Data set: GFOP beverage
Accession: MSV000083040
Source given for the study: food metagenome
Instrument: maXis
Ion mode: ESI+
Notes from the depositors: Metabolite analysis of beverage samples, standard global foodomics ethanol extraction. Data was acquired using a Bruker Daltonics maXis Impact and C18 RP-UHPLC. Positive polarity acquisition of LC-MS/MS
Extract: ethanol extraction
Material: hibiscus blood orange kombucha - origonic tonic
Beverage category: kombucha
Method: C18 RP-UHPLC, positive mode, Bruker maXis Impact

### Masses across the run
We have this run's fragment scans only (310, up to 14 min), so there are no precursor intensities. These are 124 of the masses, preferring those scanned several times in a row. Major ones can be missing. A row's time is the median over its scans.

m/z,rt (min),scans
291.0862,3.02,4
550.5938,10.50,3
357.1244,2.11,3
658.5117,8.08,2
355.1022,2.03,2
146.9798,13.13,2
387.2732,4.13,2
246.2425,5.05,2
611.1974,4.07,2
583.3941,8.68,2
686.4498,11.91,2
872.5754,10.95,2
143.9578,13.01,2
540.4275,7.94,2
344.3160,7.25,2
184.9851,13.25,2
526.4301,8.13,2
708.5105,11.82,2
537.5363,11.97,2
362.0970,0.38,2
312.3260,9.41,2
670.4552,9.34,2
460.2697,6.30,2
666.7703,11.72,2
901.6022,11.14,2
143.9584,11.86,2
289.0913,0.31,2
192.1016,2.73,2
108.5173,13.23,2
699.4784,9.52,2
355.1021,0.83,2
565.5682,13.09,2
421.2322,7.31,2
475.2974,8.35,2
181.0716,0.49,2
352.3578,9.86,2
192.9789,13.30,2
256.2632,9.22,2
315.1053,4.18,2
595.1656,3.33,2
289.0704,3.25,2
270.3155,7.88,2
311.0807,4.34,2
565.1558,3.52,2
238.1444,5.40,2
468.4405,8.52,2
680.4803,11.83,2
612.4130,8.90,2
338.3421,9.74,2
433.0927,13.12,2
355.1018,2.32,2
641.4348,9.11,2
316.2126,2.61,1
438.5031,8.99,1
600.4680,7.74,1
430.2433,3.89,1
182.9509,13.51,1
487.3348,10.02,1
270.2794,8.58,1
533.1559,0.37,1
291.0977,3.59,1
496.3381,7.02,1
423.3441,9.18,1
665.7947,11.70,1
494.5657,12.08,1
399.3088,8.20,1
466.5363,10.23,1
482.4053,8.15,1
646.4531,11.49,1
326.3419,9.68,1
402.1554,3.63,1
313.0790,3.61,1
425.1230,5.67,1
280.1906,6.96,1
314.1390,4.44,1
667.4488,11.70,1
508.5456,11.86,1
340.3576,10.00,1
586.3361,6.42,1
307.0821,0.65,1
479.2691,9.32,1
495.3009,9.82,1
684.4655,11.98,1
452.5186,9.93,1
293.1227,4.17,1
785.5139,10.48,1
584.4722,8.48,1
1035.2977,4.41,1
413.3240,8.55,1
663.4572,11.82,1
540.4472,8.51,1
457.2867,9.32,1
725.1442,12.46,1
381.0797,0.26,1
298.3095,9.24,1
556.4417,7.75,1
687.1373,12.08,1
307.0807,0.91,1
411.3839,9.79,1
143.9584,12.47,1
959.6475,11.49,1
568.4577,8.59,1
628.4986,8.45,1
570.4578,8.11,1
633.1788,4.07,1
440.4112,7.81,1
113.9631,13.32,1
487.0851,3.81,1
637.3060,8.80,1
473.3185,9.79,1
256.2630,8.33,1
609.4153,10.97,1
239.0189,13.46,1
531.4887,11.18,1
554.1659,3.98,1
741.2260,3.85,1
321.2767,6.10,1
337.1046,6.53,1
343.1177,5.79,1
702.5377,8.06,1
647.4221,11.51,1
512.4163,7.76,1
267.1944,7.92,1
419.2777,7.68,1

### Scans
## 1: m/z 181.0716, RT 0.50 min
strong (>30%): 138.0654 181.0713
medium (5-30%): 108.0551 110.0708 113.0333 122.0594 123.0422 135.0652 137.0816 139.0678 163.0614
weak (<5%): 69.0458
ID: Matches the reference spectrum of Theobromine. Formula C7H8N4O2, ion [M+H]+, structure Cn1cnc2c1c(=O)[nH]c(=O)n2C.
Assigned peaks: 108.0551: C5H6N3+ (loss of C2H3NO2) | 110.0708: C5H8N3+ (loss of C2HNO2) | 113.0333: C4H5N2O2+ (loss of C3H4N2) | 123.0422: C5H5N3O+• | 135.0652: C6H7N4+ (loss of CH2O2) | 137.0816: C6H9N4+ (loss of CO2) | 138.0654: C6H8N3O+ (loss of HNCO) | 163.0614: C7H7N4O+ (loss of H2O) | 181.0713: precursor

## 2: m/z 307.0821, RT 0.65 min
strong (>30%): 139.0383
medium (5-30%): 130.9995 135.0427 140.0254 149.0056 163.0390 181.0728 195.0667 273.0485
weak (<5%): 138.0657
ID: Likely Epigallocatechin, Oc1cc(O)c2c(c1)OC(c1cc(O)c(O)c(O)c1)C(O)C2 (C15H14O7, [M+H]+). Likely class: Flavonoids.
Assigned peaks: 135.0427: C8H7O2+ (loss of C7H8O5) | 139.0383: C7H7O3+ (loss of C8H8O4) | 163.0390: C9H7O3+ (loss of C6H8O4)
Ranked candidates for C15H14O7 [M+H]+: 0.84 Epigallocatechin, Oc1cc(O)c2c(c1)OC(c1cc(O)c(O)c(O)c1)C(O)C2 | 0.16 something else

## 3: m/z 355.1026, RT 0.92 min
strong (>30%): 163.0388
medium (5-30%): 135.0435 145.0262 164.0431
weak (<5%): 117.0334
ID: [M+H]+, C16H18O9, O=C(C=Cc1ccc(O)c(O)c1)OC1CC(O)(C(=O)O)CC(O)C1O, Chlorogenic Acid [level 2] The spectrum does not separate it from Cryptochlorogenic acid (O=C(C=Cc1ccc(O)c(O)c1)OC1C(O)CC(O)(C(=O)O)CC1O).
Assigned peaks: 117.0334: C8H5O+ | 135.0435: C8H7O2+ | 163.0388: C9H7O3+ (loss of C7H12O6)

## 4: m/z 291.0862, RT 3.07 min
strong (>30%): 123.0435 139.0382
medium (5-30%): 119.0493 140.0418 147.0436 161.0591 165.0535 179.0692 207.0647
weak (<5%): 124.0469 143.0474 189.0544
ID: Level 2: epicatechin | C15H14O6 | [M+H]+ | Oc1cc(O)c2c(c1)OC(c1ccc(O)c(O)c1)C(O)C2 Alternative with the same formula: 3`,4,4`,5,7-Pentahydroxyflavan (Oc1cc(O)c2c(c1)OC(c1ccc(O)c(O)c1)CC2O).
Assigned peaks: 119.0493: C8H7O+ (loss of C7H8O5) | 123.0435: C7H7O2+ (loss of C8H8O4) | 139.0382: C7H7O3+ (loss of C8H8O3) | 147.0436: C9H7O2+ (loss of C6H8O4) | 161.0591: C10H9O2+ (loss of C5H6O4) | 165.0535: C9H9O3+ (loss of C6H6O3) | 179.0692: C10H11O3+ (loss of C5H4O3) | 189.0544: C11H9O3+ (loss of C4H6O3) | 207.0647: C11H11O4+ (loss of C4H4O2)

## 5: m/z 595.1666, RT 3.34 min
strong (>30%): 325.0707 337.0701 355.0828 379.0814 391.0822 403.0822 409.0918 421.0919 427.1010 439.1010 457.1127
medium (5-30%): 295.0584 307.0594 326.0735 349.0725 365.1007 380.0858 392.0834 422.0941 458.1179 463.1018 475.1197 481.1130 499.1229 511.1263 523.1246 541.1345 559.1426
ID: Putatively Vicenin 2 (C27H30O15, [M+H]+): C1(O)C(O)C(CO)OC(c2c(O)c(C3OC(CO)C(O)C(O)C3O)c3oc(-c4ccc(O)cc4)cc(=O)c3c2O)C1O Could also be 5,7-dihydroxy-3-(4-hydroxyphenyl)-6,8-bis[3,4,5-trihydroxy-6-(hydroxymethyl)oxan-2-yl]chromen-4-one (O=c1c(-c2ccc(O)cc2)coc2c(C3OC(CO)C(O)C(O)C3O)c(O)c(C3OC(CO)C(O)C(O)C3O)c(O)c12).
Assigned peaks: 295.0584: C17H11O5+ | 307.0594: C18H11O5+ | 325.0707: C18H13O6+ | 337.0701: C19H13O6+ | 355.0828: C19H15O7+ | 365.1007: C21H17O6+ | 427.1010: C22H19O9+ (loss of C5H12O6) | 457.1127: C23H21O10+ (loss of C4H10O5) | 463.1018: C25H19O9+ | 475.1197: C23H23O11+ (loss of C4H8O4) | 481.1130: C25H21O10+ | 499.1229: C25H23O11+ | 523.1246: C27H23O11+ | 541.1345: C27H25O12+ (loss of 3 H2O) | 559.1426: C27H27O13+ (loss of 2 H2O)

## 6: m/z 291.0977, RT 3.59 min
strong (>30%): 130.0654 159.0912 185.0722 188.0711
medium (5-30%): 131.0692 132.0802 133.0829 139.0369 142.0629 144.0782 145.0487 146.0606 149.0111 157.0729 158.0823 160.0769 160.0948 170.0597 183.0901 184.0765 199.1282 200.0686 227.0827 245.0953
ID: [M+H]+ of C14H14N2O5; best candidate, uncertain: Malonyltryptophan, O=C(O)CC(=O)NC(Cc1c[nH]c2ccccc12)C(=O)O. Likely class: Carboxylic acids and derivatives.
Assigned peaks: 130.0654: C9H8N+ (loss of C5H7NO5) | 132.0802: C9H10N+ (loss of C5H5NO5) | 145.0487: C6H9O4+ (loss of C8H6N2O) | 146.0606: C9H8NO+ (loss of C5H7NO4) | 159.0912: C10H11N2+ (loss of C4H4O5) | 170.0597: C11H8NO+ (loss of C3H7NO4) | 183.0901: C12H11N2+ (loss of C2H4O5) | 184.0765: C12H10NO+ (loss of C2H5NO4) | 188.0711: C11H10NO2+ (loss of C3H5NO3)
Ranked candidates for C14H14N2O5 [M+H]+: 0.65 Malonyltryptophan, O=C(O)CC(=O)NC(Cc1c[nH]c2ccccc12)C(=O)O | 0.35 something else

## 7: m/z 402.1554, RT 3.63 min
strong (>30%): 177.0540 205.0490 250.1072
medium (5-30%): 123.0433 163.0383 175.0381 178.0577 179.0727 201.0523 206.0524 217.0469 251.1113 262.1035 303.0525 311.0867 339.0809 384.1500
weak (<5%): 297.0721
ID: Putatively Puerins I-IV (C21H23NO7, [M+H]+): CCN1C(=O)CCC1c1c(O)cc(O)c2c1OC(c1ccc(O)c(O)c1)C(O)C2.
Assigned peaks: 123.0433: C7H7O2+ | 163.0383: C9H7O3+ | 175.0381: C10H7O3+ | 177.0540: C10H9O3+ | 205.0490: C11H9O4+ (loss of C10H15NO3) | 250.1072: C13H16NO4+ (loss of C8H8O3)

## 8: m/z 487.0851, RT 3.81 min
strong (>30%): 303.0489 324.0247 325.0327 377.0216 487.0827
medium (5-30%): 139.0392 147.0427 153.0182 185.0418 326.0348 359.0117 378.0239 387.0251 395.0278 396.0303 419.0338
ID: Hyperoside, O=c1c(OC2OC(CO)C(O)C(O)C2O)c(-c2ccc(O)c(O)c2)oc2cc(O)cc(O)c12 or a close isomer (C21H20O12, [M+Na]+). Likely class: Flavonoids.
Assigned peaks: 139.0392: C7H7O3+ | 147.0427: C9H7O2+ | 153.0182: C7H5O4+ | 185.0418: C6H10NaO5+ | 324.0247: C15H9NaO7+• | 487.0827: precursor
Ranked candidates for C21H20O12 [M+Na]+: 0.40 Hyperoside, O=c1c(OC2OC(CO)C(O)C(O)C2O)c(-c2ccc(O)c(O)c2)oc2cc(O)cc(O)c12 | 0.04 Spiraeoside, O=c1c(O)c(-c2ccc(OC3OC(CO)C(O)C(O)C3O)c(O)c2)oc2cc(O)cc(O)c12 | 0.56 something else

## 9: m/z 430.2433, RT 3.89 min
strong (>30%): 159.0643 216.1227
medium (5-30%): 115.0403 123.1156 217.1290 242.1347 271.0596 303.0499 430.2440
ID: Likely COC(=O)CCC(=O)OCCN1C(C)(C)CC(OC(=O)CCC(=O)OC)CC1(C)C (C21H35NO8, [M+H]+).
Assigned peaks: 123.1156: C9H15+ | 159.0643: C7H11O4+ | 216.1227: C10H18NO4+ | 430.2440: precursor
Ranked candidates for C21H35NO8 [M+H]+: 0.77 COC(=O)CCC(=O)OCCN1C(C)(C)CC(OC(=O)CCC(=O)OC)CC1(C)C | 0.23 something else

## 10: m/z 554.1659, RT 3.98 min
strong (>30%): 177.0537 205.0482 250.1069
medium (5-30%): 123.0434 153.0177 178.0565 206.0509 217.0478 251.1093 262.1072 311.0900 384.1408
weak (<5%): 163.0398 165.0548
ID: C28H27NO11, [M+H]+: Purines I-IV gallate or an isomer (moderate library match). O(C(=O)c1cc(O)c(O)c(O)c1)C1Cc2c(O)cc(O)c(C3CCC(=O)N3CC)c2OC1c1ccc(O)c(O)c1.
Assigned peaks: 123.0434: C7H7O2+ | 153.0177: C7H5O4+ | 177.0537: C10H9O3+ | 205.0482: C11H9O4+ | 250.1069: C13H16NO4+ | 262.1072: C14H16NO4+

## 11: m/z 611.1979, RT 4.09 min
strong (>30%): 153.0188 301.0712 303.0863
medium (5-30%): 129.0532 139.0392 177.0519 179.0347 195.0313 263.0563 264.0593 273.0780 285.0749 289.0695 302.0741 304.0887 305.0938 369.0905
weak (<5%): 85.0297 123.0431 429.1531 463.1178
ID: Level 3: C28H34O15 | [M+H]+ | Hesperidin or isomer | COc1ccc(C2CC(=O)c3c(O)cc(OC4OC(COC5OC(C)C(O)C(O)C5O)C(O)C(O)C4O)cc3O2)cc1O Alternative with the same formula: Neohesperidin (COc1ccc(C2CC(=O)c3c(O)cc(OC4OC(CO)C(O)C(O)C4OC4OC(C)C(O)C(O)C4O)cc3O2)cc1O).
Assigned peaks: 153.0188: C7H5O4+ | 179.0347: C9H7O4+ | 263.0563: C13H11O6+ | 285.0749: C16H13O5+ | 301.0712: C16H13O6+ | 303.0863: C16H15O6+

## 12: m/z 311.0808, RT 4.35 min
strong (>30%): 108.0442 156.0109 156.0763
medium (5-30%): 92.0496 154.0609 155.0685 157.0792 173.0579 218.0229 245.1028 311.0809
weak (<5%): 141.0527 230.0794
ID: Likely Sulfadimethoxine, COc1cc(NS(=O)(=O)c2ccc(N)cc2)nc(OC)n1 (C12H14N4O4S, [M+H]+). Likely class: Benzene and substituted derivatives.
Assigned peaks: 92.0496: C6H6N+ | 108.0442: C6H6NO+ | 154.0609: C6H8N3O2+ (loss of C6H7NO2S) | 156.0109: C6H6NO2S+ (loss of C6H9N3O2) | 156.0763: C6H10N3O2+ (loss of C6H5NO2S) | 218.0229: C6H8N3O4S+ (loss of C6H7N) | 245.1028: C12H13N4O2+ (loss of H2O2S) | 311.0809: precursor
Ranked candidates for C12H14N4O4S [M+H]+: 0.79 Sulfadimethoxine, COc1cc(NS(=O)(=O)c2ccc(N)cc2)nc(OC)n1 | 0.09 sulphamoprine, COc1cc(OC)nc(NS(=O)(=O)c2ccc(N)cc2)n1 | 0.05 Sulfadoxine, COc1ncnc(NS(=O)(=O)c2ccc(N)cc2)c1OC | 0.07 something else

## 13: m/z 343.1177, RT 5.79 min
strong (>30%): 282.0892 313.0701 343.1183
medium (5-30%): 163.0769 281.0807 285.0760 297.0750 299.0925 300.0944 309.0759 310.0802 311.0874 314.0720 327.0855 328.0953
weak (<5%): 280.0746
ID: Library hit: Scutellarein tetramethyl ether; C19H18O6; [M+H]+; COc1ccc(-c2cc(=O)c3c(OC)c(OC)c(OC)cc3o2)cc1.
Assigned peaks: 281.0807: C17H13O4+ (loss of C2H6O2) | 282.0892: C17H14O4+• | 285.0760: C16H13O5+ (loss of C3H6O) | 297.0750: C17H13O5+ (loss of C2H6O) | 299.0925: C17H15O5+ (loss of C2H4O) | 309.0759: C18H13O5+ | 313.0701: C17H13O6+ (loss of C2H6) | 327.0855: C18H15O6+ (loss of CH4) | 328.0953: C18H16O6+• | 343.1183: precursor

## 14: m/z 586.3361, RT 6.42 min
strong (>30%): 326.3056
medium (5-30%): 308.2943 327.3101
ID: Tentatively the lipid PI-Cer 20:0;O2 (C26H52NO11P, [M+H]+).
Assigned peaks: 308.2943: C20H38NO+ | 326.3056: C20H40NO2+

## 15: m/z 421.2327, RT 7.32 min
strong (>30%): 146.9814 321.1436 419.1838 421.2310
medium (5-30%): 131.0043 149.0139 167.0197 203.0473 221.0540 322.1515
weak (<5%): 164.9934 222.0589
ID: Best structure, with high confidence: Tri(butoxyethyl)phosphate, CCCCOCCOP(=O)(OCCOCCCC)OCCOCCCC (C18H39O7P, [M+Na]+). Likely class: Organic phosphoric acids and derivatives.
Assigned peaks: 146.9814: C2H5NaO4P+ | 221.0540: C6H15NaO5P+ | 321.1436: C12H27NaO6P+ (loss of C6H12O) | 421.2310: precursor
Ranked candidates for C18H39O7P [M+Na]+: 0.91 Tri(butoxyethyl)phosphate, CCCCOCCOP(=O)(OCCOCCCC)OCCOCCCC | 0.09 something else

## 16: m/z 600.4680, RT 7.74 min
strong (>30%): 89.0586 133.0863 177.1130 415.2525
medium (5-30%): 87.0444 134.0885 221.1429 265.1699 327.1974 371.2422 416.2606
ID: [M+NH4]+ of C30H62O10; probably Polidocanol, CCCCCCCCCCCCOCCOCCOCCOCCOCCOCCOCCOCCOCCO or a near isomer. Likely class: Organooxygen compounds.
Assigned peaks: 87.0444: C4H7O2+ | 89.0586: C4H9O2+ | 133.0863: C6H13O3+ | 177.1130: C8H17O4+ | 415.2525: C18H39O10+ (loss of C12H27N)

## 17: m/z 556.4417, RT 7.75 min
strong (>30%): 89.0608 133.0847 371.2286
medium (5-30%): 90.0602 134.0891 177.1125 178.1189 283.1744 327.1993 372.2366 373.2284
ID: [M+NH4]+ of C28H58O9; a weak lead is Octaethylene glycol monododecyl ether, CCCCCCCCCCCCOCCOCCOCCOCCOCCOCCOCCOCCO or something close to it.
Assigned peaks: 133.0847: C6H13O3+ | 177.1125: C8H17O4+ | 283.1744: C12H27O7+ | 327.1993: C14H31O8+ | 371.2286: C16H35O9+ (loss of C12H27N)

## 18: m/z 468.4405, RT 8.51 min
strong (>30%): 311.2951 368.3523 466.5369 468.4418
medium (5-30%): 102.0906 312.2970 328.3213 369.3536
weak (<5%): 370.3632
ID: [M+H]+ of C29H57NO3; a weak lead is CCCCCCCCCCCCCCCCCC(=O)OCCN1C(C)(C)CC(O)CC1(C)C or something close to it.
Assigned peaks: 102.0906: C5H12NO+ | 311.2951: C20H39O2+ (loss of C9H19NO) | 328.3213: C20H42NO2+ (loss of C9H16O) | 368.3523: C23H46NO2+ (loss of C6H12O) | 468.4418: precursor

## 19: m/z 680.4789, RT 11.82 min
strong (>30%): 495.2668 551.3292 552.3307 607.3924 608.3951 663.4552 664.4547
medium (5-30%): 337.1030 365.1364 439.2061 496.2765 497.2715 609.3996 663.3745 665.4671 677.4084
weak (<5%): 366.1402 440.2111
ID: Likely Tris(2,4-di-tert-butylphenyl)phosphate, CC(C)(C)c1ccc(OP(=O)(Oc2ccc(C(C)(C)C)cc2C(C)(C)C)Oc2ccc(C(C)(C)C)cc2C(C)(C)C)c(C(C)(C)C)c1 (C42H63O4P, [M+NH4]+).
Assigned peaks: 495.2668: C30H40O4P+ (loss of C12H27N) | 551.3292: C34H48O4P+ (loss of C8H19N) | 607.3924: C38H56O4P+ (loss of C4H11N) | 663.4552: C42H64O4P+ (loss of NH3)
Ranked candidates for C42H63O4P [M+NH4]+: 0.80 Tris(2,4-di-tert-butylphenyl)phosphate, CC(C)(C)c1ccc(OP(=O)(Oc2ccc(C(C)(C)C)cc2C(C)(C)C)Oc2ccc(C(C)(C)C)cc2C(C)(C)C)c(C(C)(C)C)c1 | 0.20 something else

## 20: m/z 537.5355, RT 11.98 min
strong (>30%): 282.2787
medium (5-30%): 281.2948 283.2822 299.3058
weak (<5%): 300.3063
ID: [M+H]+ of C34H68N2O2; a weak lead is N-[2-(hexadecanoylamino)ethyl]hexadecanamide, CCCCCCCCCCCCCCCC(=O)NCCNC(=O)CCCCCCCCCCCCCCC or something close to it.
Assigned peaks: 281.2948: C18H37N2+ | 282.2787: C18H36NO+ | 299.3058: C18H39N2O+

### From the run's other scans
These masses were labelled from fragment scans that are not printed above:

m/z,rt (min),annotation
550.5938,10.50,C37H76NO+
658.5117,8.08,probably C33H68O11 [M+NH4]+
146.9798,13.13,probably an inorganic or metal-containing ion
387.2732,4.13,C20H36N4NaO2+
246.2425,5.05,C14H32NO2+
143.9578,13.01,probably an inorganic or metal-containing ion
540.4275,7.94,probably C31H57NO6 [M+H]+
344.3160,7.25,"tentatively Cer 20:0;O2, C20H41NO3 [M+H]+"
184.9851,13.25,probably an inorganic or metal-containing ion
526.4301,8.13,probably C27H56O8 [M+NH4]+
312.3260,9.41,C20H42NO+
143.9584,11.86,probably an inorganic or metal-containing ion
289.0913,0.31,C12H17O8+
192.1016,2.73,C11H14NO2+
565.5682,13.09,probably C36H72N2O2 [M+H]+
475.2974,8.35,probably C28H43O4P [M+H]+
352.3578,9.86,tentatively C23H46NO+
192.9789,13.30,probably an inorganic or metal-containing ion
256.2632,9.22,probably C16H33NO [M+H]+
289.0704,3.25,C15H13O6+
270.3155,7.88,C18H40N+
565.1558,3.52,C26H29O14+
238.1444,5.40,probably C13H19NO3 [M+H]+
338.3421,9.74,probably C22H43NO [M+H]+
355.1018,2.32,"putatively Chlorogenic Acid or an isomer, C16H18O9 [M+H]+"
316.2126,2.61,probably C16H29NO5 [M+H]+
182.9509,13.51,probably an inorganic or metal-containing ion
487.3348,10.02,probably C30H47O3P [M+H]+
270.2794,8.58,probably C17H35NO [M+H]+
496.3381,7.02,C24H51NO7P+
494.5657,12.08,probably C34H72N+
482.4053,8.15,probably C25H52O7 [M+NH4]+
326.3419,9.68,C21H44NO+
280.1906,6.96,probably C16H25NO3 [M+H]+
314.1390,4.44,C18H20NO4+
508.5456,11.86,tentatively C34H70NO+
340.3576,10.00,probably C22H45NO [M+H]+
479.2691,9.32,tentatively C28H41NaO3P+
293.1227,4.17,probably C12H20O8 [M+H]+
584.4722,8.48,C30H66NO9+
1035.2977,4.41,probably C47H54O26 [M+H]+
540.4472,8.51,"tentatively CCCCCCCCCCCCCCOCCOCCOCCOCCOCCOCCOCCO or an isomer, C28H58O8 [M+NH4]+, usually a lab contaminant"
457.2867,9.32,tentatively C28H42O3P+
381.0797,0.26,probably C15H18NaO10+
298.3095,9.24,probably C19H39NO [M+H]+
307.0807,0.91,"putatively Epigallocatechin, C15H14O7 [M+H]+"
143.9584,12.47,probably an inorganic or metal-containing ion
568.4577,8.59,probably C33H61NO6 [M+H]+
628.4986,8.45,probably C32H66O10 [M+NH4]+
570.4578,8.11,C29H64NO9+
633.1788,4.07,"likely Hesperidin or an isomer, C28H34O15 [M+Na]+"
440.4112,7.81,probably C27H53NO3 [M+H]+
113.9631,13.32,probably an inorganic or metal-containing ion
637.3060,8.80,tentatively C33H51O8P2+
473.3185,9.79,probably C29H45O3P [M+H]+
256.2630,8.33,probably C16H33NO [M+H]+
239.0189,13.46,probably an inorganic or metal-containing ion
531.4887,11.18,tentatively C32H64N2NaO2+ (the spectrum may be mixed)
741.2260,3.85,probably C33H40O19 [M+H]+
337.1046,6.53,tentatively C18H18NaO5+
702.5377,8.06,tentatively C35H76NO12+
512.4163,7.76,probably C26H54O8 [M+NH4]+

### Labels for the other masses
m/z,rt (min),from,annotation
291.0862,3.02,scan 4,"putatively epicatechin or an isomer, C15H14O6 [M+H]+"
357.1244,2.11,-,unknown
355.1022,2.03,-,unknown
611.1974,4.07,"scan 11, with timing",probably [M+H]+ of the molecule that gives 633.1788 (likely Hesperidin or an isomer)
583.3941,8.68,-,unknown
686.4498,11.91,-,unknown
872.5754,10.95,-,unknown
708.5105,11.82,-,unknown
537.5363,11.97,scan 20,"tentatively N-[2-(hexadecanoylamino)ethyl]hexadecanamide or an isomer, C34H68N2O2 [M+H]+, usually a lab contaminant"
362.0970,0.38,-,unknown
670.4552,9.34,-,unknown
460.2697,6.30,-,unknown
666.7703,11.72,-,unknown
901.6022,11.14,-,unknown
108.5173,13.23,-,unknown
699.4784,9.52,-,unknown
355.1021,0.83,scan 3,"putatively Chlorogenic Acid or an isomer, C16H18O9 [M+H]+"
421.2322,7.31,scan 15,"Tri(butoxyethyl)phosphate, C18H39O7P [M+Na]+, usually a lab contaminant"
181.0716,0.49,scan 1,"putatively Theobromine, C7H8N4O2 [M+H]+"
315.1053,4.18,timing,probably [M+Na]+ of the molecule that gives 293.1227 (C12H20O8)
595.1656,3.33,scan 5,"putatively Vicenin 2 or an isomer, C27H30O15 [M+H]+"
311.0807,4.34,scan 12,"likely Sulfadimethoxine, C12H14N4O4S [M+H]+, often an added standard"
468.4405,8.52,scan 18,"tentatively CCCCCCCCCCCCCCCCCC(=O)OCCN1C(C)(C)CC(O)CC1(C)C or an isomer, C29H57NO3 [M+H]+, usually a lab contaminant"
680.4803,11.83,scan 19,"likely Tris(2,4-di-tert-butylphenyl)phosphate, C42H63O4P [M+NH4]+, usually a lab contaminant"
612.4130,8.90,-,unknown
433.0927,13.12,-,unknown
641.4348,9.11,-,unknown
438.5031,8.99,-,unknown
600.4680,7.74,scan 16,"likely Polidocanol or an isomer, C30H62O10 [M+NH4]+, usually a lab contaminant"
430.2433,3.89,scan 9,"likely COC(=O)CCC(=O)OCCN1C(C)(C)CC(OC(=O)CCC(=O)OC)CC1(C)C, C21H35NO8 [M+H]+, usually a lab contaminant"
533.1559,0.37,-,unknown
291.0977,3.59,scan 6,"tentatively Malonyltryptophan, C14H14N2O5 [M+H]+"
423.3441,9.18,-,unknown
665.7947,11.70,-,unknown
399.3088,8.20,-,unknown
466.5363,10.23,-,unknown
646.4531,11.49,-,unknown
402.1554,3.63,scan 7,"putatively Puerins I-IV, C21H23NO7 [M+H]+"
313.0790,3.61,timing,probably [M+Na]+ of the molecule that gives 291.0977 (tentatively Malonyltryptophan)
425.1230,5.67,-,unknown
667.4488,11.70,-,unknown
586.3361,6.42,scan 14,"tentatively PI-Cer 20:0;O2, C26H52NO11P [M+H]+"
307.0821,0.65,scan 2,"likely Epigallocatechin, C15H14O7 [M+H]+"
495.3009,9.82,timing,probably [M+Na]+ of the molecule that gives 473.3185 (C29H45O3P)
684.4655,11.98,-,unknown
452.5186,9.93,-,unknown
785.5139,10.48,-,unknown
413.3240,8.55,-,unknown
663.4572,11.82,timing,"probably [M+H]+ of the molecule that gives 680.4803 (likely Tris(2,4-di-tert-butylphenyl)phosphate), usually a lab contaminant"
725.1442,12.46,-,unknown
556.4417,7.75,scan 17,"tentatively Octaethylene glycol monododecyl ether or an isomer, C28H58O9 [M+NH4]+, usually a lab contaminant"
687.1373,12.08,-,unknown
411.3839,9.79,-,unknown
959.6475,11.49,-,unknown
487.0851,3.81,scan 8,"Hyperoside or an isomer, C21H20O12 [M+Na]+"
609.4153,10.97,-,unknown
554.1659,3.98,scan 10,"tentatively Purines I-IV gallate or an isomer, C28H27NO11 [M+H]+"
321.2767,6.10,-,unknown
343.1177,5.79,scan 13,"putatively Scutellarein tetramethyl ether, C19H18O6 [M+H]+"
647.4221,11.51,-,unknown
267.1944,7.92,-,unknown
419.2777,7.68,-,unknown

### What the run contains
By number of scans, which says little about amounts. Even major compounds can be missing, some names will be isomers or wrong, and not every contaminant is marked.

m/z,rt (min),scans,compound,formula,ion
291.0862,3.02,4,putatively epicatechin or an isomer,C15H14O6,[M+H]+
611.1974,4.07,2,likely Hesperidin or an isomer,C28H34O15,probably [M+H]+
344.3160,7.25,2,tentatively Cer 20:0;O2,C20H41NO3,[M+H]+
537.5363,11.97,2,"tentatively N-[2-(hexadecanoylamino)ethyl]hexadecanamide or an isomer, usually a lab contaminant",C34H68N2O2,[M+H]+
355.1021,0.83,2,putatively Chlorogenic Acid or an isomer,C16H18O9,[M+H]+
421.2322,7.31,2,"Tri(butoxyethyl)phosphate, usually a lab contaminant",C18H39O7P,[M+Na]+
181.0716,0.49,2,putatively Theobromine,C7H8N4O2,[M+H]+
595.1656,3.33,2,putatively Vicenin 2 or an isomer,C27H30O15,[M+H]+
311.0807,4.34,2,"likely Sulfadimethoxine, often an added standard",C12H14N4O4S,[M+H]+
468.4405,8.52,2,"tentatively CCCCCCCCCCCCCCCCCC(=O)OCCN1C(C)(C)CC(O)CC1(C)C or an isomer, usually a lab contaminant",C29H57NO3,[M+H]+
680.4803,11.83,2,"likely Tris(2,4-di-tert-butylphenyl)phosphate, usually a lab contaminant",C42H63O4P,[M+NH4]+
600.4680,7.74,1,"likely Polidocanol or an isomer, usually a lab contaminant",C30H62O10,[M+NH4]+
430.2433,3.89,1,"likely COC(=O)CCC(=O)OCCN1C(C)(C)CC(OC(=O)CCC(=O)OC)CC1(C)C, usually a lab contaminant",C21H35NO8,[M+H]+
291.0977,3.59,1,tentatively Malonyltryptophan,C14H14N2O5,[M+H]+
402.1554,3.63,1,putatively Puerins I-IV,C21H23NO7,[M+H]+
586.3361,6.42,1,tentatively PI-Cer 20:0;O2,C26H52NO11P,[M+H]+
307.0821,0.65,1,likely Epigallocatechin,C15H14O7,[M+H]+
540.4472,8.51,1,"tentatively CCCCCCCCCCCCCCOCCOCCOCCOCCOCCOCCOCCO or an isomer, usually a lab contaminant",C28H58O8,[M+NH4]+
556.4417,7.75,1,"tentatively Octaethylene glycol monododecyl ether or an isomer, usually a lab contaminant",C28H58O9,[M+NH4]+
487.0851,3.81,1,Hyperoside or an isomer,C21H20O12,[M+Na]+
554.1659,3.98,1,tentatively Purines I-IV gallate or an isomer,C28H27NO11,[M+H]+
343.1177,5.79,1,putatively Scutellarein tetramethyl ether,C19H18O6,[M+H]+